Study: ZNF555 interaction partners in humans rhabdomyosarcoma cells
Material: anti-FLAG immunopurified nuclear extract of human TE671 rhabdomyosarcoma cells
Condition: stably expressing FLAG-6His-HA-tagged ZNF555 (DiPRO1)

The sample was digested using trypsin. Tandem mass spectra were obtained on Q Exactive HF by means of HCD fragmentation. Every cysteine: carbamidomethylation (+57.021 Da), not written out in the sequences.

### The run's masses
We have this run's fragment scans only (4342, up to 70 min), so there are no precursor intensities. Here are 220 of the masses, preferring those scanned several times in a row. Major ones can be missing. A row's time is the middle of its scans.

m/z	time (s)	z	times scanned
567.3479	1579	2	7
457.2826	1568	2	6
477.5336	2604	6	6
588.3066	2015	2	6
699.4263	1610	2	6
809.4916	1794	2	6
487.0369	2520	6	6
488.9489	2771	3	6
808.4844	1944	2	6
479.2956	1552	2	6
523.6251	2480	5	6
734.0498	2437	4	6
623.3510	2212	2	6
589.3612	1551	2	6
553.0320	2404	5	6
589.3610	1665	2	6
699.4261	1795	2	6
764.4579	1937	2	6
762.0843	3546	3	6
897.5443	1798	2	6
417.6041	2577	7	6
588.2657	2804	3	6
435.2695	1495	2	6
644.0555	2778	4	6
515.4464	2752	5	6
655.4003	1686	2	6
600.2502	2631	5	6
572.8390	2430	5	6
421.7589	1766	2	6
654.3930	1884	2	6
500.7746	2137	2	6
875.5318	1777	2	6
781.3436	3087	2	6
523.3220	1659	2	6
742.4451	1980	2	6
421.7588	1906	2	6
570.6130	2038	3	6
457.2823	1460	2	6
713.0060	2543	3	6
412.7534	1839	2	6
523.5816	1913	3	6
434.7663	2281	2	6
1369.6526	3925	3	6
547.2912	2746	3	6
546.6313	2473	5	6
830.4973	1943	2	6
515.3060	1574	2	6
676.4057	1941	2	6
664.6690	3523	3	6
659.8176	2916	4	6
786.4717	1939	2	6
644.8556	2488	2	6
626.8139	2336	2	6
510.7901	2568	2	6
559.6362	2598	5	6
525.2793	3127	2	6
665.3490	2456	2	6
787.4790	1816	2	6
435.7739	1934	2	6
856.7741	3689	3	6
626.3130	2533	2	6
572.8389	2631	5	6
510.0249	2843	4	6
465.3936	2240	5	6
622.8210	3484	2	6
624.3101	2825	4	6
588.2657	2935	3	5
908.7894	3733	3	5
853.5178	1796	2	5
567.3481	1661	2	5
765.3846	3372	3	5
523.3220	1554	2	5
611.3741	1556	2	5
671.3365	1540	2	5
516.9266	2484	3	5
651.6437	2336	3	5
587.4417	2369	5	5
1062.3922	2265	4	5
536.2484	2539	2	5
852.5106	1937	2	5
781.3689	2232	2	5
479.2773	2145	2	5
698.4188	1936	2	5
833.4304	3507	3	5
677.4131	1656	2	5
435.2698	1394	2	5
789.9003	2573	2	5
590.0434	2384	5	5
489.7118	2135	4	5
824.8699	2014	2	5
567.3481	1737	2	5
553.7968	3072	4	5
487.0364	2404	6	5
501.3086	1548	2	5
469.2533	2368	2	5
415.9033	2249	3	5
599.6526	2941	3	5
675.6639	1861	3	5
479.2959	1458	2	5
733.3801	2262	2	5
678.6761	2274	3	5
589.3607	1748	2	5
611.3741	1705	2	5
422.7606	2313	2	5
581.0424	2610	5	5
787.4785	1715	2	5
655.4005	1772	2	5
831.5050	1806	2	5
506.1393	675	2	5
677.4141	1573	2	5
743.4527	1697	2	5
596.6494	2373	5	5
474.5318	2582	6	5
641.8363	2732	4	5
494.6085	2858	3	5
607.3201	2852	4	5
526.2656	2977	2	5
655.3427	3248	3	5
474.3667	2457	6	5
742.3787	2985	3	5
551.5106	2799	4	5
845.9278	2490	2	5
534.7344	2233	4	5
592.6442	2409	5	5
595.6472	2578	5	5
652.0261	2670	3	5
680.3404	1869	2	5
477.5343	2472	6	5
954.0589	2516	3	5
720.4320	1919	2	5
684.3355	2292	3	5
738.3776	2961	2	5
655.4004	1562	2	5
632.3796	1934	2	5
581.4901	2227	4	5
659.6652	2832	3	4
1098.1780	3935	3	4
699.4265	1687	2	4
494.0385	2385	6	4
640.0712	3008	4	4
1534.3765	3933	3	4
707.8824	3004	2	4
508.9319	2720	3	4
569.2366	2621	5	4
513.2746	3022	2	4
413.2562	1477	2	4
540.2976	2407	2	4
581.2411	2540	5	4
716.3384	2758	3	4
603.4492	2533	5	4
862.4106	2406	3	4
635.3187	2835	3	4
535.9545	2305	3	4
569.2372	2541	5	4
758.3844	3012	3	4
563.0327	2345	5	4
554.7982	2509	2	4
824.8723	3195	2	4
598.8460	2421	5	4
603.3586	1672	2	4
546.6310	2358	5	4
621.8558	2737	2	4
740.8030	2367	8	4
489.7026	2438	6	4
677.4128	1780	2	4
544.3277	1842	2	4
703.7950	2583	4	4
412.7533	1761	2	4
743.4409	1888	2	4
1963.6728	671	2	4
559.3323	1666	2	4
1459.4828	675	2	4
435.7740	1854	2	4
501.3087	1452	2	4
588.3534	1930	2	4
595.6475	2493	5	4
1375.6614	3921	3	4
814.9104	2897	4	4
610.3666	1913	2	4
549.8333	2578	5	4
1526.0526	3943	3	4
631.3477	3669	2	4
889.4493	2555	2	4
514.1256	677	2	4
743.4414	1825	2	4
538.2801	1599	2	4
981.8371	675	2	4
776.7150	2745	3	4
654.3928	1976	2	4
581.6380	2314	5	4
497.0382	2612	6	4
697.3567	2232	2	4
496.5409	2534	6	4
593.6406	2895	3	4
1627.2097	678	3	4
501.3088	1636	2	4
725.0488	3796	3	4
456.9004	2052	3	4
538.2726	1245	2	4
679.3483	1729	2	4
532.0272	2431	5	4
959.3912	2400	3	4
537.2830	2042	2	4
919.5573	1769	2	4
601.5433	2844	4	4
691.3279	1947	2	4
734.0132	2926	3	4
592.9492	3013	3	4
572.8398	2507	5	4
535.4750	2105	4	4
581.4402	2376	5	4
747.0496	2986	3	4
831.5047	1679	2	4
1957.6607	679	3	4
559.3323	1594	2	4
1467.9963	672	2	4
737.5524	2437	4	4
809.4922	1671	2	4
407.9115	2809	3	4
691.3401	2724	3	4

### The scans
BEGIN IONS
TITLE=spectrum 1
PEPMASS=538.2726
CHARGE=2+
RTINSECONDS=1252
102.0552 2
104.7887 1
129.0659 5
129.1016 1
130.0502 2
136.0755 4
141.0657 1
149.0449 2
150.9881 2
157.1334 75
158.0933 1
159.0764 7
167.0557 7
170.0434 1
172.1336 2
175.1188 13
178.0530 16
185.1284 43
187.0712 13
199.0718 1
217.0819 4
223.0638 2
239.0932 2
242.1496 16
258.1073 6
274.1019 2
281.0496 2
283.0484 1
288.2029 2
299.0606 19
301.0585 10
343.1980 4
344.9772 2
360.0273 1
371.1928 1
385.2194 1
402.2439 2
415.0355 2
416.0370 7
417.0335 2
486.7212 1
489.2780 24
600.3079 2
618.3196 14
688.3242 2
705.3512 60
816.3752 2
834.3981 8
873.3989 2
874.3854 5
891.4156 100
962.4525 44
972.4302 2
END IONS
Labelled peaks: 175.1188 y1 +R | 288.2029 y2 +L | 402.2439 y3 +N | 489.2780 y4 +S | 618.3196 y5 +E | 705.3512 y6 +S | 834.3981 y7 +E | 891.4156 y8 +G | 962.4525 y9 +A | 185.1284 b2 +LA | 242.1496 b3 +G | 371.1928 b4 +E | 158.0933 y1-17 | 385.2194 y3-17 | 600.3079 y5-18 | 688.3242 y6-17 | 873.3989 y8-18 | 874.3854 y8-17 | 157.1334 a2 | 343.1980 a4 | 129.0659 int(AG) | 159.0764 int(GE-28) | 187.0712 int(GE) | 199.0718 int(ES-18) | 217.0819 int(ES) | 258.1073 int(AGE) | 274.1019 int(GES) | 102.0552 Imm-E
Best candidate: LAGESESNLR
Certainty: 99%
Protein: Transitional endoplasmic reticulum ATPase (VCP, P55072)

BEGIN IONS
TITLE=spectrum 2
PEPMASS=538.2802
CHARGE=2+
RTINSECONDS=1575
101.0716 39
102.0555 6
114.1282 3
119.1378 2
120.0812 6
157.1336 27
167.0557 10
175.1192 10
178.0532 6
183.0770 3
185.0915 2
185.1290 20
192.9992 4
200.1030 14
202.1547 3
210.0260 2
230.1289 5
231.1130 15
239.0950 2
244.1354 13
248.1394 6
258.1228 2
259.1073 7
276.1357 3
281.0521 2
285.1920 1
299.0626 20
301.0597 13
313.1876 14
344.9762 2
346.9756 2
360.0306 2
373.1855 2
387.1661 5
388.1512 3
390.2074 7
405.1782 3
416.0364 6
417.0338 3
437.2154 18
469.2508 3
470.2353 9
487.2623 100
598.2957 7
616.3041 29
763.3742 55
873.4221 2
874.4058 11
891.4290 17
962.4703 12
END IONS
Labelled peaks: 175.1192 y1 +R | 390.2074 y3 +SQ | 487.2623 y4 +P | 244.1354 y4^2 | 616.3041 y5 +E | 763.3742 y6 +F | 891.4290 y7 +Q | 962.4703 y8 +A | 185.1290 b2 +LA | 313.1876 b3 +Q | 373.1855 y3-17 | 469.2508 y4-18 | 470.2353 y4-17 | 598.2957 y5-18 | 873.4221 y7-18 | 874.4058 y7-17 | 437.2154 y7-18^2 | 157.1336 a2 | 285.1920 a3 | 185.0915 int(PS) | 200.1030 int(AQ) | 248.1394 int(QF-28) | 276.1357 int(QF) | 387.1661 int(QFE-18) | 405.1782 int(QFE) | 101.0716 Imm-Q | 102.0555 Imm-E | 120.0812 Imm-F
Best candidate: LAQFEPSQR
Certainty: 99%
Protein: ATP-dependent RNA helicase A (DHX9, Q08211)

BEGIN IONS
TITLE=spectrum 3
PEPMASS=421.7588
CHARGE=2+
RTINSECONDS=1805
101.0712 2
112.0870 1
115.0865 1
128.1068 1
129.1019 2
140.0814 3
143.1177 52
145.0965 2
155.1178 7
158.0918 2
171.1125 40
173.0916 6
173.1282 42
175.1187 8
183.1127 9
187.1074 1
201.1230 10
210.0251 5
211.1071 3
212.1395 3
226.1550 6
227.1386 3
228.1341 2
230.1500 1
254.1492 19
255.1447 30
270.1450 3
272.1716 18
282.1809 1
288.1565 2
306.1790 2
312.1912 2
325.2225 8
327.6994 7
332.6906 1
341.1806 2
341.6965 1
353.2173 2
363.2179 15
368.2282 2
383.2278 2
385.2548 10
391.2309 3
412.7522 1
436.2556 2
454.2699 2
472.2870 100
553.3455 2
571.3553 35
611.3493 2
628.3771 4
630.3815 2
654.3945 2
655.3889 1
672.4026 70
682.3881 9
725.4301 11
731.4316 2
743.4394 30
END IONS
Labelled peaks: 175.1187 y1 +R | 272.1716 y2 +P | 385.2548 y3 +L | 472.2870 y4 +S | 672.4026 y6 +TV | 743.4394 y7 +A | 171.1125 b2 +VA | 158.0918 y1-17 | 255.1447 y2-17 | 368.2282 y3-17 | 228.1341 y4-17^2 | 654.3945 y6-18 | 327.6994 y6-18^2 | 725.4301 y7-18 | 363.2179 y7-18^2 | 254.1492 b3-18 | 353.2173 b4-18 | 143.1177 a2 | 412.7522 prec-18^2 | 145.0965 int(AT-28) | 173.0916 int(AT) | 173.1282 int(TV-28) | 183.1127 int(TV-18) | 187.1074 int(VS) | 201.1230 int(TV) | 270.1450 int(TVS-18) | 288.1565 int(TVS) | 112.0870 Imm-R-17
Best candidate: VATVSLPR
Certainty: 99%
Protein: Trypsin (P00761, Sus scrofa), a common contaminant

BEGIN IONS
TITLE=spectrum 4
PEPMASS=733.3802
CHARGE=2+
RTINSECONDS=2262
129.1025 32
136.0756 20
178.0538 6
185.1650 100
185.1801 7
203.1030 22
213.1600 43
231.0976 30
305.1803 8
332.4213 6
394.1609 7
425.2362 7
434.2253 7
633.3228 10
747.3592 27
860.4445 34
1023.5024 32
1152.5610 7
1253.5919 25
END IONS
Labelled peaks: 305.1803 y3 +SAK | 434.2253 y4 +E | 633.3228 y6 +AQ | 747.3592 y7 +N | 860.4445 y8 +L | 1023.5024 y9 +Y | 1152.5610 y10 +E | 1253.5919 y11 +T | 213.1600 b2 +VI | 129.1025 y1-18 | 425.2362 b4-18 | 185.1650 a2 | 203.1030 int(TE-28) | 231.0976 int(TE) | 394.1609 int(TEY) | 136.0756 Imm-Y
Best candidate: VITEYLNAQESAK
Certainty: 99%
Protein: Staphylococcal nuclease domain-containing protein 1 (SND1, Q7KZF4)

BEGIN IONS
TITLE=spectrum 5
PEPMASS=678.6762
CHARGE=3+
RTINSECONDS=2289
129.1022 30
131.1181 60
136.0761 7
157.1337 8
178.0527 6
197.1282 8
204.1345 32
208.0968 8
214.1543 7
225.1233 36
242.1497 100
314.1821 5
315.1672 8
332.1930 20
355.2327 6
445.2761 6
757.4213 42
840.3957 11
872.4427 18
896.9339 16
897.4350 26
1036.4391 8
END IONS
Labelled peaks: 204.1345 y2 +GK | 332.1930 y3 +Q | 445.2761 y4 +L | 757.4213 y7 +PTN | 872.4427 y8 +D | 840.3957 y15^2 | 896.9339 y16^2 +I | 242.1497 b2 +LQ | 355.2327 b3 +I | 129.1022 y1-18 | 314.1821 y3-18 | 315.1672 y3-17 | 225.1233 b2-17 | 214.1543 a2 | 136.0761 Imm-Y | 897.4350 y16^2+i
Best candidate: LQIASDENYKDPTNLQGK
Certainty: 90%
Protein: Spectrin alpha chain, non-erythrocytic 1 (SPTAN1, Q13813)

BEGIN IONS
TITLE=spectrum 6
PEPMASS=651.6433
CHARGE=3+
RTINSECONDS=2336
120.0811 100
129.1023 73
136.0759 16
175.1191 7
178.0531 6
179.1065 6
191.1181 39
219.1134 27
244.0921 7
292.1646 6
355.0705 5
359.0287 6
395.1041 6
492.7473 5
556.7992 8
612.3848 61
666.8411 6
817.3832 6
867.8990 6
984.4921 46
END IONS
Labelled peaks: 175.1191 y1 +R | 612.3848 y5 | 984.4921 y8 +PCD | 492.7473 y8^2 | 556.7992 y9^2 +K | 666.8411 y11^2 +GY | 817.3832 y14^2 +DGE | 867.8990 y15^2 +T | 219.1134 b2 +FA | 191.1181 a2 | 292.1646 a3 | 244.0921 int(GEG) | 120.0811 Imm-F | 136.0759 Imm-Y
Best candidate: FATDGEGYKPCDPQVIR
Certainty: 90%
Protein: Spectrin beta chain, non-erythrocytic 1 (SPTBN1, Q01082)

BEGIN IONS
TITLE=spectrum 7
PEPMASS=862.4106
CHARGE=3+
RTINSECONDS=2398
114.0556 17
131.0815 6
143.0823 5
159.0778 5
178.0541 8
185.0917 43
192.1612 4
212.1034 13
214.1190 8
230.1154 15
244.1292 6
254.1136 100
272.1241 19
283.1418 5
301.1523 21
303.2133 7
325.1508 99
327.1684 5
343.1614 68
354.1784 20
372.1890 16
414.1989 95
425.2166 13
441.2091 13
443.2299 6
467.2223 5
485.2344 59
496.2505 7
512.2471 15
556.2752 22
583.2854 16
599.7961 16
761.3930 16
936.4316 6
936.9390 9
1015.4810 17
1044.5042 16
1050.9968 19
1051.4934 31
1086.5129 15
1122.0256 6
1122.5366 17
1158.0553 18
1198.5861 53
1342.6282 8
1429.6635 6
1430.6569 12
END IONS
Labelled peaks: 303.2133 y2 +KR | 761.3930 y8 | 1044.5042 y11 +PGE | 1198.5861 y13 +PG | 599.7961 y13^2 | 1342.6282 y15 +GS | 1429.6635 y16 +S | 936.4316 y22^2 | 1015.4810 y24^2 +SA | 1050.9968 y25^2 +A | 1086.5129 y26^2 +A | 1122.0256 y27^2 +A | 114.0556 b1 +(ac)-A | 185.0917 b2 +A | 272.1241 b3 +S | 343.1614 b4 +A | 414.1989 b5 +A | 485.2344 b6 +A | 556.2752 b7 +A | 372.1890 y8-18^2 | 254.1136 b3-18 | 325.1508 b4-18 | 467.2223 b6-18 | 244.1292 a3 | 131.0815 int(AS-28) | 143.0823 int(AA) | 159.0778 int(AS) | 212.1034 int(GPG) | 214.1190 int(AAA) | 230.1154 int(ASA) | 301.1523 int(ASAA) | 936.9390 y22^2+i | 1051.4934 y25^2+i
Best candidate: (ac)-AASAAAASAAAASAASGSPGPGEGSAGGEKR
Certainty: 90%
Protein: Transcription intermediary factor 1-beta (TRIM28, Q13263)

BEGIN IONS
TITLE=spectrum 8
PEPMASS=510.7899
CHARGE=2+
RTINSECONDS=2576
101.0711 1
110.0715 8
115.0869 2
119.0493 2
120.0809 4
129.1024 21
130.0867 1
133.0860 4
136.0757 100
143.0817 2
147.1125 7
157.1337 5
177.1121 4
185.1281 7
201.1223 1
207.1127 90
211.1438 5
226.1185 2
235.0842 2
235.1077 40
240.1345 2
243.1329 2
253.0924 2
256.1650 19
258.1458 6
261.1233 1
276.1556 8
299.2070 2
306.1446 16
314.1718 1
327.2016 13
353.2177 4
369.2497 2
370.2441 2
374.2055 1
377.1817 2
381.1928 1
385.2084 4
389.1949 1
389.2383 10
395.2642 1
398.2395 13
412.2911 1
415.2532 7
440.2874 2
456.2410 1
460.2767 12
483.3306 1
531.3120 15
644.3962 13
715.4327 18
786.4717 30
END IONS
Labelled peaks: 147.1125 y1 +K | 276.1556 y2 +E | 389.2383 y3 +L | 460.2767 y4 +A | 531.3120 y5 +A | 644.3962 y6 +L | 715.4327 y7 +A | 786.4717 y8 +A | 235.1077 b2 +AY | 306.1446 b3 +A | 377.1817 b4 +A | 129.1024 y1-18 | 130.0867 y1-17 | 258.1458 y2-18 | 207.1127 a2 | 115.0869 int(AA-28) | 143.0817 int(AA) | 157.1337 int(AL-28) | 185.1281 int(AL) | 243.1329 int(LE) | 256.1650 int(AAL) | 314.1718 int(ALE) | 327.2016 int(AALA) | 369.2497 int(LAAL) | 385.2084 int(AALE) | 136.0757 Imm-Y
Best candidate: AYAALAALEK
Certainty: 99%
Protein: Interleukin enhancer-binding factor 3 (ILF3, Q12906)

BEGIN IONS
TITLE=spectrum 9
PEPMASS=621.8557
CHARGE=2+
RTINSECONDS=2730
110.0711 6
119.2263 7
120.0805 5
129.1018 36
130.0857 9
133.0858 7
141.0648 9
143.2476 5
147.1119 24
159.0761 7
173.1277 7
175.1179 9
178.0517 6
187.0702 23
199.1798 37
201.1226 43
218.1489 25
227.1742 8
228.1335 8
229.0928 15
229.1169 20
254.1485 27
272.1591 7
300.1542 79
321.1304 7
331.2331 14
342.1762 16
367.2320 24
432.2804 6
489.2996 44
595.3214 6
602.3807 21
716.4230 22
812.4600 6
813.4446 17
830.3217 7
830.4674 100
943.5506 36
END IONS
Labelled peaks: 147.1119 y1 +K | 218.1489 y2 +A | 331.2331 y3 +I | 432.2804 y4 +T | 489.2996 y5 +G | 602.3807 y6 +L | 716.4230 y7 +N | 830.4674 y8 +N | 943.5506 y9 +I | 187.0702 b2 +AD | 300.1542 b3 +L | 129.1018 y1-18 | 130.0857 y1-17 | 201.1226 y2-17 | 812.4600 y8-18 | 813.4446 y8-17 | 159.0761 a2 | 272.1591 a3 | 199.1798 int(LI-28) | 227.1742 int(LI) | 228.1335 int(IN) | 229.0928 int(NN) | 229.1169 int(DL) | 342.1762 int(INN)
Best candidate: ADLINNLGTIAK
Certainty: 99%
Protein: Heat shock protein HSP 90-alpha (HSP90AA1, P07900) (or a close relative)

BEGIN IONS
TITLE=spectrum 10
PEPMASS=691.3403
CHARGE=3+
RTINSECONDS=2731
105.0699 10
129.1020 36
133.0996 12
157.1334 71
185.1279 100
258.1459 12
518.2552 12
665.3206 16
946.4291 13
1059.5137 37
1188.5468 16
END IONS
Labelled peaks: 518.2552 y4 | 665.3206 y5 +F | 946.4291 y8 +SGH | 1059.5137 y9 +L | 1188.5468 y10 +E | 185.1279 b2 +LA | 129.1020 y1-18 | 258.1459 y2-17 | 157.1334 a2
Best candidate: LAASGEGGLQELSGHFENQK
Certainty: 90%
Protein: Drebrin (DBN1, Q16643)

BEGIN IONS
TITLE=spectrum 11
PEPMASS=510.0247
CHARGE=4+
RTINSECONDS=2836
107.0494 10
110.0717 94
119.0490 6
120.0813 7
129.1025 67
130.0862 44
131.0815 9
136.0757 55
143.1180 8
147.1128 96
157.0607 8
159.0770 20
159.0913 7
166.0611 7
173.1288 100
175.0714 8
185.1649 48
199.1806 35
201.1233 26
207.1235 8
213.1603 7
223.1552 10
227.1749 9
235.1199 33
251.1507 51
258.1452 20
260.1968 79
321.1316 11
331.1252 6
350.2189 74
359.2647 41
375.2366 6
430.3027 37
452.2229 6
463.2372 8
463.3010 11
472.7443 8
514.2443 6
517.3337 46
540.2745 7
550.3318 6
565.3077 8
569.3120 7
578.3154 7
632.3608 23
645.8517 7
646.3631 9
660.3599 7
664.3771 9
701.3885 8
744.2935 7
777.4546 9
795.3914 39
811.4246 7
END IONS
Labelled peaks: 147.1128 y1 +K | 260.1968 y2 +L | 359.2647 y3 +V | 430.3027 y4 +A | 517.3337 y5 +S | 632.3608 y6 +D | 213.1603 b2 +VI | 350.2189 b3 +H | 463.3010 b4 +L | 550.3318 b5 +S | 664.3771 b6 +N | 777.4546 b7 +L | 578.3154 b11^2 | 129.1025 y1-18 | 130.0862 y1-17 | 701.3885 y7-18 | 646.3631 b6-18 | 569.3120 b11-18^2 | 795.3914 b15-18^2 | 185.1649 a2 | 131.0815 int(SA-28) | 159.0770 int(SA) | 173.1288 int(LS-28) | 201.1233 int(LS) | 207.1235 int(PH-28) | 223.1552 int(IH-28) | 235.1199 int(PH) | 251.1507 int(IH) | 258.1452 int(SAV) | 452.2229 int(HLSN) | 110.0717 Imm-H | 136.0757 Imm-Y
Best candidate: VIHLSNLPHSGYSDSAVLK
Certainty: 99%
Protein: Matrin-3 (MATR3, P43243)

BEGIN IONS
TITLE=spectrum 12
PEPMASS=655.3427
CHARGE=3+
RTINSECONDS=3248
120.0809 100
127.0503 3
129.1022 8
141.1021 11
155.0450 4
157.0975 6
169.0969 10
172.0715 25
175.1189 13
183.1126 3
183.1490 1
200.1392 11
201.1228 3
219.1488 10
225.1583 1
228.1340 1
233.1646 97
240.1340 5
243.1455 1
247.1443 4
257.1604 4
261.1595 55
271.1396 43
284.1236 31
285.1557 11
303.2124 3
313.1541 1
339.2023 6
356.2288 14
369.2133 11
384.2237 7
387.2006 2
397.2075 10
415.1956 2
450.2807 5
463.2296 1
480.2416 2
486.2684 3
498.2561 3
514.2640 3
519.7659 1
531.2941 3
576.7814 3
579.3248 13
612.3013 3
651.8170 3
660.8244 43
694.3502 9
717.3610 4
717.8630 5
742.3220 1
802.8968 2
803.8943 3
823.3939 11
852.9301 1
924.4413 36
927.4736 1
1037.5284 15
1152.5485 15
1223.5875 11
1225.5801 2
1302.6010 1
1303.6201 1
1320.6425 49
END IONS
Labelled peaks: 175.1189 y1 +R | 303.2124 y2 +K | 450.2807 y3 +F | 579.3248 y4 +E | 694.3502 y5 +D | 823.3939 y6 +E | 924.4413 y7 +T | 1037.5284 y8 +I | 1152.5485 y9 +D | 576.7814 y9^2 | 1223.5875 y10 +A | 612.3013 y10^2 | 1320.6425 y11 +P | 660.8244 y11^2 | 717.3610 y12^2 +L | 802.8968 y14^2 +GN | 261.1595 b2 +LF | 531.2941 b5 +VGN | 1303.6201 y11-17 | 651.8170 y11-18^2 | 243.1455 b2-18 | 514.2640 b5-17 | 233.1646 a2 | 129.1022 int(VG-28) | 141.1021 int(PA-28) | 157.0975 int(VG) | 169.0969 int(PA) | 172.0715 int(GN) | 200.1392 int(NL-28) | 219.1488 int(FV-28) | 228.1340 int(NL) | 247.1443 int(FV) | 271.1396 int(VGN) | 284.1236 int(PAD) | 285.1557 int(GNL) | 384.2237 int(VGNL) | 397.2075 int(LPAD) | 498.2561 int(PADIT) | 120.0809 Imm-F | 717.8630 y12^2+i
Best candidate: LFVGNLPADITEDEFKR
Certainty: 99%
Protein: Splicing factor, proline- and glutamine-rich (SFPQ, P23246)

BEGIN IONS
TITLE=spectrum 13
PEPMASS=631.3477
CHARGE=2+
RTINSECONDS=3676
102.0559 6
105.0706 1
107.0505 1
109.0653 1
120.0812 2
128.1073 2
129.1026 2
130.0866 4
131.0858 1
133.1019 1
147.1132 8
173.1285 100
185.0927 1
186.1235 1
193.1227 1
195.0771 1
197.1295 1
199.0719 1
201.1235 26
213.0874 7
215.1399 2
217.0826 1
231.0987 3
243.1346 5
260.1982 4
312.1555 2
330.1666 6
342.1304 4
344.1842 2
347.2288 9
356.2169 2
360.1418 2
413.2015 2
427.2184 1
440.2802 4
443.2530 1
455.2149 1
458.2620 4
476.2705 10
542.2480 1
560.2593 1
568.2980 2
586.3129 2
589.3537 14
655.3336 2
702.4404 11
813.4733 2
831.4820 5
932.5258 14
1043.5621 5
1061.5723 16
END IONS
Labelled peaks: 147.1132 y1 +K | 260.1982 y2 +L | 347.2288 y3 +S | 476.2705 y4 +E | 589.3537 y5 +L | 702.4404 y6 +I | 831.4820 y7 +E | 932.5258 y8 +T | 1061.5723 y9 +E | 201.1235 b2 +SL | 330.1666 b3 +E | 560.2593 b5 +TE | 129.1026 y1-18 | 130.0866 y1-17 | 458.2620 y4-18 | 813.4733 y7-18 | 1043.5621 y9-18 | 312.1555 b3-18 | 413.2015 b4-18 | 542.2480 b5-18 | 655.3336 b6-18 | 173.1285 a2 | 199.0719 int(ES-18) | 213.0874 int(ET-18) | 215.1399 int(LE-28) | 217.0826 int(ES) | 231.0987 int(ET) | 243.1346 int(LE) | 342.1304 int(ETE-18) | 344.1842 int(LET) | 356.2169 int(EIL) | 360.1418 int(ETE) | 443.2530 int(ILES) | 102.0559 Imm-E
Best candidate: SLETEILESLK
Certainty: 99%
Protein: Nestin (NES, P48681)

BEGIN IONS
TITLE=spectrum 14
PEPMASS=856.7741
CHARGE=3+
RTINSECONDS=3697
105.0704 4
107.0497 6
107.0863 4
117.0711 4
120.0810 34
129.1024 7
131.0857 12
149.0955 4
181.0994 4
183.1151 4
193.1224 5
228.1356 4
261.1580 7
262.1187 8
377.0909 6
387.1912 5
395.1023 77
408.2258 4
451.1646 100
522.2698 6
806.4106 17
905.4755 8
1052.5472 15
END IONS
Labelled peaks: 261.1580 y2 +NK | 408.2258 y3 +F | 522.2698 y4 +N | 806.4106 y7 +GNL | 905.4755 y8 +V | 1052.5472 y9 +F | 129.1024 y1-18 | 120.0810 b2-18^2
Best candidate: QKVEGTEPTTAFNLFVGNLNFNK
Certainty: 90%
Protein: Nucleolin (NCL, P19338)

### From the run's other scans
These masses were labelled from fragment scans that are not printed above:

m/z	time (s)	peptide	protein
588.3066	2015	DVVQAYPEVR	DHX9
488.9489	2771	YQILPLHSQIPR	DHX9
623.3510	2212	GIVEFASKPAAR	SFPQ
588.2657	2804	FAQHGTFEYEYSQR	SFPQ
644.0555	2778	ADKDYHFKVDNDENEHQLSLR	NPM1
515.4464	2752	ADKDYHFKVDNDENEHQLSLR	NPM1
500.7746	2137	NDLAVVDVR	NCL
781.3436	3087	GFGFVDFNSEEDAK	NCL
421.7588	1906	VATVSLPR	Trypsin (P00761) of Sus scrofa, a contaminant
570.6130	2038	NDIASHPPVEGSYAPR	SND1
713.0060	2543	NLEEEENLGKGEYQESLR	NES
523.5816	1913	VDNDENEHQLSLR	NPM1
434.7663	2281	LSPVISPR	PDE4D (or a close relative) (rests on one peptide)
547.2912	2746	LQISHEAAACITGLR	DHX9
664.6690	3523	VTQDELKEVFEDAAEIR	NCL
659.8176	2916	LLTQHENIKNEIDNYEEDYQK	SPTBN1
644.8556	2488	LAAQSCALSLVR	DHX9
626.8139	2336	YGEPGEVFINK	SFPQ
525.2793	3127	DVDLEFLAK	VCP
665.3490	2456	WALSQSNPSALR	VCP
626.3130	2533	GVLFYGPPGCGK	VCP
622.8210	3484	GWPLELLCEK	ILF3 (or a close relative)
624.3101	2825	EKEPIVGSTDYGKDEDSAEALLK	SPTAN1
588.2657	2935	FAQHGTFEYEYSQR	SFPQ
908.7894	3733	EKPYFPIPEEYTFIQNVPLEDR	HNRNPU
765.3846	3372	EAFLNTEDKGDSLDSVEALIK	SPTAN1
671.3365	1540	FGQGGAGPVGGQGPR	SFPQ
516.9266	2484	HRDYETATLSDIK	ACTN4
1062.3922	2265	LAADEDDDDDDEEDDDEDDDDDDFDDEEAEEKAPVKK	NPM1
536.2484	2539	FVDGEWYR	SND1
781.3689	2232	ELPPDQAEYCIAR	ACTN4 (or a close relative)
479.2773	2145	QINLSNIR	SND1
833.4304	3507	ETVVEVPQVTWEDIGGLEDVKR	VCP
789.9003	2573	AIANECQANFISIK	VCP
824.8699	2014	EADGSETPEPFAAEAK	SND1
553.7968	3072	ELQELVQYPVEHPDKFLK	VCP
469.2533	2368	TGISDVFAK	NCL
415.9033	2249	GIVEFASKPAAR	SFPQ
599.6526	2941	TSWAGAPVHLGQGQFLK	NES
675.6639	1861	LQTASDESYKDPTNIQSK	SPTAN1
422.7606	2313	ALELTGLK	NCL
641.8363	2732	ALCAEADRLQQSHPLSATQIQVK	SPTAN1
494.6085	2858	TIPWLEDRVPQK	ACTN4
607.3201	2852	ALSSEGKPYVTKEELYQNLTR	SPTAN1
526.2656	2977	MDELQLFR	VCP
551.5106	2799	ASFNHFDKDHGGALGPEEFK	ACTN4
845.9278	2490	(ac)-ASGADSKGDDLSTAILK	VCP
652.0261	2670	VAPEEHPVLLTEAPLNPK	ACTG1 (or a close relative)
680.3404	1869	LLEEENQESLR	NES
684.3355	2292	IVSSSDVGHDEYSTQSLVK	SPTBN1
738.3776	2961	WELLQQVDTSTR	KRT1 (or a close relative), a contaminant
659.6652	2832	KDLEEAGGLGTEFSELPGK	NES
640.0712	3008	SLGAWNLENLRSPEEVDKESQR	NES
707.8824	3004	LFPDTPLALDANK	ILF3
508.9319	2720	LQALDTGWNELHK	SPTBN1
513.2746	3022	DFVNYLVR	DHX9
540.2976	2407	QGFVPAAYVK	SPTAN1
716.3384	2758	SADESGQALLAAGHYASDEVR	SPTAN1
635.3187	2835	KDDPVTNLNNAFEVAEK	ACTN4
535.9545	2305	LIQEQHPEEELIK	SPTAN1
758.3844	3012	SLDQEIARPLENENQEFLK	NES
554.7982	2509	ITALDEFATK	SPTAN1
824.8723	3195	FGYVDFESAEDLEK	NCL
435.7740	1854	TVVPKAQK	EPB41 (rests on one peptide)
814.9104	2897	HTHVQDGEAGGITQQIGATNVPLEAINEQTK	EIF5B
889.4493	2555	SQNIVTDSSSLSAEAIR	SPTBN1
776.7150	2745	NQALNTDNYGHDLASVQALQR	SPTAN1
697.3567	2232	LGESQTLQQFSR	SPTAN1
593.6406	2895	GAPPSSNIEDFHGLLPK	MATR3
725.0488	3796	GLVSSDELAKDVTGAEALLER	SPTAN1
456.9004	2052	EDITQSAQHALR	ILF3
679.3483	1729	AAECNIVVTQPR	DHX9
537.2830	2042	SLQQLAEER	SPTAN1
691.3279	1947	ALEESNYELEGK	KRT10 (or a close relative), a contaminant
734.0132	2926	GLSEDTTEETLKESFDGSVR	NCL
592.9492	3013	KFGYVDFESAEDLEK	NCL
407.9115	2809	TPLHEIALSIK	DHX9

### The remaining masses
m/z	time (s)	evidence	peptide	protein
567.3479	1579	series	likely a PEG-type polymer or detergent, one of a series with steps of C2H4O	-
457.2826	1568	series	likely a PEG-type polymer or detergent, one of a series with steps of C2H4O	-
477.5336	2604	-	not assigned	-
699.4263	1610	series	likely a PEG-type polymer or detergent, one of a series with steps of C2H4O	-
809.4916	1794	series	likely a PEG-type polymer or detergent, one of a series with steps of C2H4O	-
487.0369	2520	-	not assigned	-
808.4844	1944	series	likely a PEG-type polymer or detergent, one of a series with steps of C2H4O	-
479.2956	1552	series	likely a PEG-type polymer or detergent, one of a series with steps of C2H4O	-
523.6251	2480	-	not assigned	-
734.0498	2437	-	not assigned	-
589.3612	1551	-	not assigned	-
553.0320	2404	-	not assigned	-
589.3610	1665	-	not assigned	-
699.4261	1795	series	likely a PEG-type polymer or detergent, one of a series with steps of C2H4O	-
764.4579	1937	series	likely a PEG-type polymer or detergent, one of a series with steps of C2H4O	-
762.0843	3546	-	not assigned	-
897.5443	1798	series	likely a PEG-type polymer or detergent, one of a series with steps of C2H4O	-
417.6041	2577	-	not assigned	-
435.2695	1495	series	likely a PEG-type polymer or detergent, one of a series with steps of C2H4O	-
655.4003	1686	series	likely a PEG-type polymer or detergent, one of a series with steps of C2H4O	-
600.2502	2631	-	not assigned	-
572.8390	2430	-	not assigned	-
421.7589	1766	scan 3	VATVSLPR	Trypsin (P00761) of Sus scrofa, a contaminant
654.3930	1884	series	likely a PEG-type polymer or detergent, one of a series with steps of C2H4O	-
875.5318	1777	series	likely a PEG-type polymer or detergent, one of a series with steps of C2H4O	-
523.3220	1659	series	likely a PEG-type polymer or detergent, one of a series with steps of C2H4O	-
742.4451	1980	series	likely a PEG-type polymer or detergent, one of a series with steps of C2H4O	-
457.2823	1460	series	likely a PEG-type polymer or detergent, one of a series with steps of C2H4O	-
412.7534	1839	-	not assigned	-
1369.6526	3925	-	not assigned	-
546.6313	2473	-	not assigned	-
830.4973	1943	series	likely a PEG-type polymer or detergent, one of a series with steps of C2H4O	-
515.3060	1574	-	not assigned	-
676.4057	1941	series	likely a PEG-type polymer or detergent, one of a series with steps of C2H4O	-
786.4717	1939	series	likely a PEG-type polymer or detergent, one of a series with steps of C2H4O	-
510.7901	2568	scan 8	AYAALAALEK	ILF3
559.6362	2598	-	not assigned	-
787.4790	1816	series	likely a PEG-type polymer or detergent, one of a series with steps of C2H4O	-
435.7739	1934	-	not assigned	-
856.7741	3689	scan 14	QKVEGTEPTTAFNLFVGNLNFNK	NCL
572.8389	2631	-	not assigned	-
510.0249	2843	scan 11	VIHLSNLPHSGYSDSAVLK	MATR3
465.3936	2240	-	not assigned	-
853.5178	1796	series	likely a PEG-type polymer or detergent, one of a series with steps of C2H4O	-
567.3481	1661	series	likely a PEG-type polymer or detergent, one of a series with steps of C2H4O	-
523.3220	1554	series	likely a PEG-type polymer or detergent, one of a series with steps of C2H4O	-
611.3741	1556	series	likely a PEG-type polymer or detergent, one of a series with steps of C2H4O	-
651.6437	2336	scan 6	FATDGEGYKPCDPQVIR	SPTBN1
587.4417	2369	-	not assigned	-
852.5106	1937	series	likely a PEG-type polymer or detergent, one of a series with steps of C2H4O	-
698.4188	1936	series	likely a PEG-type polymer or detergent, one of a series with steps of C2H4O	-
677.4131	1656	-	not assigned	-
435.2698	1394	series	likely a PEG-type polymer or detergent, one of a series with steps of C2H4O	-
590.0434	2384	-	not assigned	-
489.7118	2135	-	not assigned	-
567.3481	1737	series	likely a PEG-type polymer or detergent, one of a series with steps of C2H4O	-
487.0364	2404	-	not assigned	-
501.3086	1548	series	likely a PEG-type polymer or detergent, one of a series with steps of C2H4O	-
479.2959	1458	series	likely a PEG-type polymer or detergent, one of a series with steps of C2H4O	-
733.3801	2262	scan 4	VITEYLNAQESAK	SND1
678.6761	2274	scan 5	LQIASDENYKDPTNLQGK	SPTAN1
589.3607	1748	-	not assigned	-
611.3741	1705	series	likely a PEG-type polymer or detergent, one of a series with steps of C2H4O	-
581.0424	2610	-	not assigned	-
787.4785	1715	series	likely a PEG-type polymer or detergent, one of a series with steps of C2H4O	-
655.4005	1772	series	likely a PEG-type polymer or detergent, one of a series with steps of C2H4O	-
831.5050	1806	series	likely a PEG-type polymer or detergent, one of a series with steps of C2H4O	-
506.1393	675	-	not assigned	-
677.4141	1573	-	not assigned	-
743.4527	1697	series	likely a PEG-type polymer or detergent, one of a series with steps of C2H4O	-
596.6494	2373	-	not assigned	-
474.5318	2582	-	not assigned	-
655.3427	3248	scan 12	LFVGNLPADITEDEFKR	SFPQ
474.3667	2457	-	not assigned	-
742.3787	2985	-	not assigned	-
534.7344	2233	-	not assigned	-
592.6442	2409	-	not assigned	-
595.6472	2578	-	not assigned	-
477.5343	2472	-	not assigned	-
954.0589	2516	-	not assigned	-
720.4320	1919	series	likely a PEG-type polymer or detergent, one of a series with steps of C2H4O	-
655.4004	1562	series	likely a PEG-type polymer or detergent, one of a series with steps of C2H4O	-
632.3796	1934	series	likely a PEG-type polymer or detergent, one of a series with steps of C2H4O	-
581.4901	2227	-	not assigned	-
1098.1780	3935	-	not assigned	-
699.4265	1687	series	likely a PEG-type polymer or detergent, one of a series with steps of C2H4O	-
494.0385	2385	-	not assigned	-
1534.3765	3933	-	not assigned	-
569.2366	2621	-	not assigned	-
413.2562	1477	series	likely a PEG-type polymer or detergent, one of a series with steps of C2H4O	-
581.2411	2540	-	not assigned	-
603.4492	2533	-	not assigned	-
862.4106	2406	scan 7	(ac)-AASAAAASAAAASAASGSPGPGEGSAGGEKR	TRIM28
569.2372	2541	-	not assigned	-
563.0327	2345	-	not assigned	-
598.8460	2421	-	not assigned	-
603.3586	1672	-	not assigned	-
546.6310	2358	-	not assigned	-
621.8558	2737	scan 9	ADLINNLGTIAK	HSP90AA1 (or a close relative)
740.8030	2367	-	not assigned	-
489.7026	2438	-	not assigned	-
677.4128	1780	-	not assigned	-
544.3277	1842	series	likely a PEG-type polymer or detergent, one of a series with steps of C2H4O	-
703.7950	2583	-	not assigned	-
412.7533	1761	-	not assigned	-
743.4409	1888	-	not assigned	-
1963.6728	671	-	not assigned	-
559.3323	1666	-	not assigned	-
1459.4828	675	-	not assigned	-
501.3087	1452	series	likely a PEG-type polymer or detergent, one of a series with steps of C2H4O	-
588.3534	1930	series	likely a PEG-type polymer or detergent, one of a series with steps of C2H4O	-
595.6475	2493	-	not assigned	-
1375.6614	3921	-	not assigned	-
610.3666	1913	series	likely a PEG-type polymer or detergent, one of a series with steps of C2H4O	-
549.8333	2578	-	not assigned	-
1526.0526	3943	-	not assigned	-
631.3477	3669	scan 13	SLETEILESLK	NES
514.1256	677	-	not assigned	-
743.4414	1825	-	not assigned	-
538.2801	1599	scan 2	LAQFEPSQR	DHX9
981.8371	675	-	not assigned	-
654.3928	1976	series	likely a PEG-type polymer or detergent, one of a series with steps of C2H4O	-
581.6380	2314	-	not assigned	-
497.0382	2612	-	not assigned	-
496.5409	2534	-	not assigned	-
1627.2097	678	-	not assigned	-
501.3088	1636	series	likely a PEG-type polymer or detergent, one of a series with steps of C2H4O	-
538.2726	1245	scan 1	LAGESESNLR	VCP
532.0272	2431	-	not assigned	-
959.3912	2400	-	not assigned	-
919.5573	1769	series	likely a PEG-type polymer or detergent, one of a series with steps of C2H4O	-
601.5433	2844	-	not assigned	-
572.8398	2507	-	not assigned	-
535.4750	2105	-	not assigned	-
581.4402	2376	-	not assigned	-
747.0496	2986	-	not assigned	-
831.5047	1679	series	likely a PEG-type polymer or detergent, one of a series with steps of C2H4O	-
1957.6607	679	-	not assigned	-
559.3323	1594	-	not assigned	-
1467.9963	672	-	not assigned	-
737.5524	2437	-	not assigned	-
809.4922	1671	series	likely a PEG-type polymer or detergent, one of a series with steps of C2H4O	-
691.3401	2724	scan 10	LAASGEGGLQELSGHFENQK	DBN1

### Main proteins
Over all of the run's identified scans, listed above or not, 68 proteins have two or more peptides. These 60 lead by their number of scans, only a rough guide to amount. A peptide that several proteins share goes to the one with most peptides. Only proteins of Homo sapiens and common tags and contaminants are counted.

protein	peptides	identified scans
Spectrin alpha chain, non-erythrocytic 1 (SPTAN1, Q13813)	74	162
Spectrin beta chain, non-erythrocytic 1 (SPTBN1, Q01082)	54	114
Splicing factor, proline- and glutamine-rich (SFPQ, P23246)	27	108
Transitional endoplasmic reticulum ATPase (VCP, P55072)	33	96
Nucleolin (NCL, P19338)	27	93
Staphylococcal nuclease domain-containing protein 1 (SND1, Q7KZF4)	35	83
ATP-dependent RNA helicase A (DHX9, Q08211)	28	83
Alpha-actinin-4 (ACTN4, O43707)	27	69
Nestin (NES, P48681)	30	68
Interleukin enhancer-binding factor 3 (ILF3, Q12906)	16	54
Nucleophosmin (NPM1, P06748)	13	54
Keratin, type II cytoskeletal 1 (KRT1, P04264), a common contaminant	15	34
Matrin-3 (MATR3, P43243)	15	33
Keratin, type I cytoskeletal 10 (KRT10, P13645), a common contaminant	14	30
Eukaryotic translation initiation factor 5B (EIF5B, O60841)	15	25
Transcription intermediary factor 1-beta (TRIM28, Q13263)	10	23
Splicing factor 3B subunit 3 (SF3B3, Q15393)	10	22
Trypsin (P00761, Sus scrofa), a common contaminant	3	21
Heterogeneous nuclear ribonucleoprotein U (HNRNPU, Q00839)	11	20
Eukaryotic translation initiation factor 3 subunit B (EIF3B, P55884)	9	19
Drebrin (DBN1, Q16643)	9	18
Keratin, type I cytoskeletal 9 (KRT9, P35527), a common contaminant	10	17
Poly [ADP-ribose] polymerase 1 (PARP1, P09874)	10	15
Nucleoprotein TPR (TPR, P12270)	13	14
Cell cycle and apoptosis regulator protein 2 (CCAR2, Q8N163)	10	14
Eukaryotic translation initiation factor 3 subunit C (EIF3C, Q99613) (or a close relative)	10	12
Actin, cytoplasmic 2 (ACTG1, P63261) (or a close relative)	7	12
Structural maintenance of chromosomes protein 1A (SMC1A, Q14683)	10	11
Heat shock protein HSP 90-alpha (HSP90AA1, P07900)	7	11
Serrate RNA effector molecule homolog (SRRT, Q9BXP5)	9	10
Heterogeneous nuclear ribonucleoprotein M (HNRNPM, P52272)	7	9
Keratin, type II cytoskeletal 2 epidermal (KRT2, P35908), a common contaminant	6	9
Structural maintenance of chromosomes protein 3 (SMC3, Q9UQE7)	8	8
Heterogeneous nuclear ribonucleoprotein R (HNRNPR, O43390)	5	8
Eukaryotic translation initiation factor 3 subunit A (EIF3A, Q14152)	7	7
Filamin-A (FLNA, P21333)	7	7
Cell division cycle and apoptosis regulator protein 1 (CCAR1, Q8IX12)	5	6
Ribosome-binding protein 1 (RRBP1, Q9P2E9)	5	5
Heterogeneous nuclear ribonucleoprotein L (HNRNPL, P14866)	4	5
DNA topoisomerase 1 (TOP1, P11387)	4	5
17S U2 SnRNP complex component HTATSF1 (HTATSF1, O43719)	4	5
DNA replication licensing factor MCM3 (MCM3, P25205)	4	4
Myosin-10 (MYH10, P35580)	4	4
Nucleolar and coiled-body phosphoprotein 1 (NOLC1, Q14978)	4	4
SWI/SNF complex subunit SMARCC1 (SMARCC1, Q92922)	3	4
Heterogeneous nuclear ribonucleoproteins C1/C2 (HNRNPC, P07910)	3	4
Caprin-1 (CAPRIN1, Q14444)	3	3
DNA replication licensing factor MCM2 (MCM2, P49736)	3	3
Keratin, type II cytoskeletal 5 (KRT5, P13647), a common contaminant	3	3
Endoplasmin (HSP90B1, P14625)	3	3
Hepatoma-derived growth factor-related protein 2 (HDGFL2, Q7Z4V5)	3	3
E3 ubiquitin-protein ligase UHRF1 (UHRF1, Q96T88)	3	3
Delta-1-pyrroline-5-carboxylate synthase (ALDH18A1, P54886)	3	3
DNA replication licensing factor MCM6 (MCM6, Q14566)	3	3
Cohesin subunit SA-2 (STAG2, Q8N3U4)	3	3
RNA-binding protein FUS (FUS, P35637)	2	3
Heat shock protein HSP 90-beta (HSP90AB1, P08238) (or a close relative)	2	3
Splicing factor 3A subunit 1 (SF3A1, Q15459)	2	2
26S proteasome non-ATPase regulatory subunit 2 (PSMD2, Q13200)	2	2
Scaffold attachment factor B1 (SAFB, Q15424)	2	2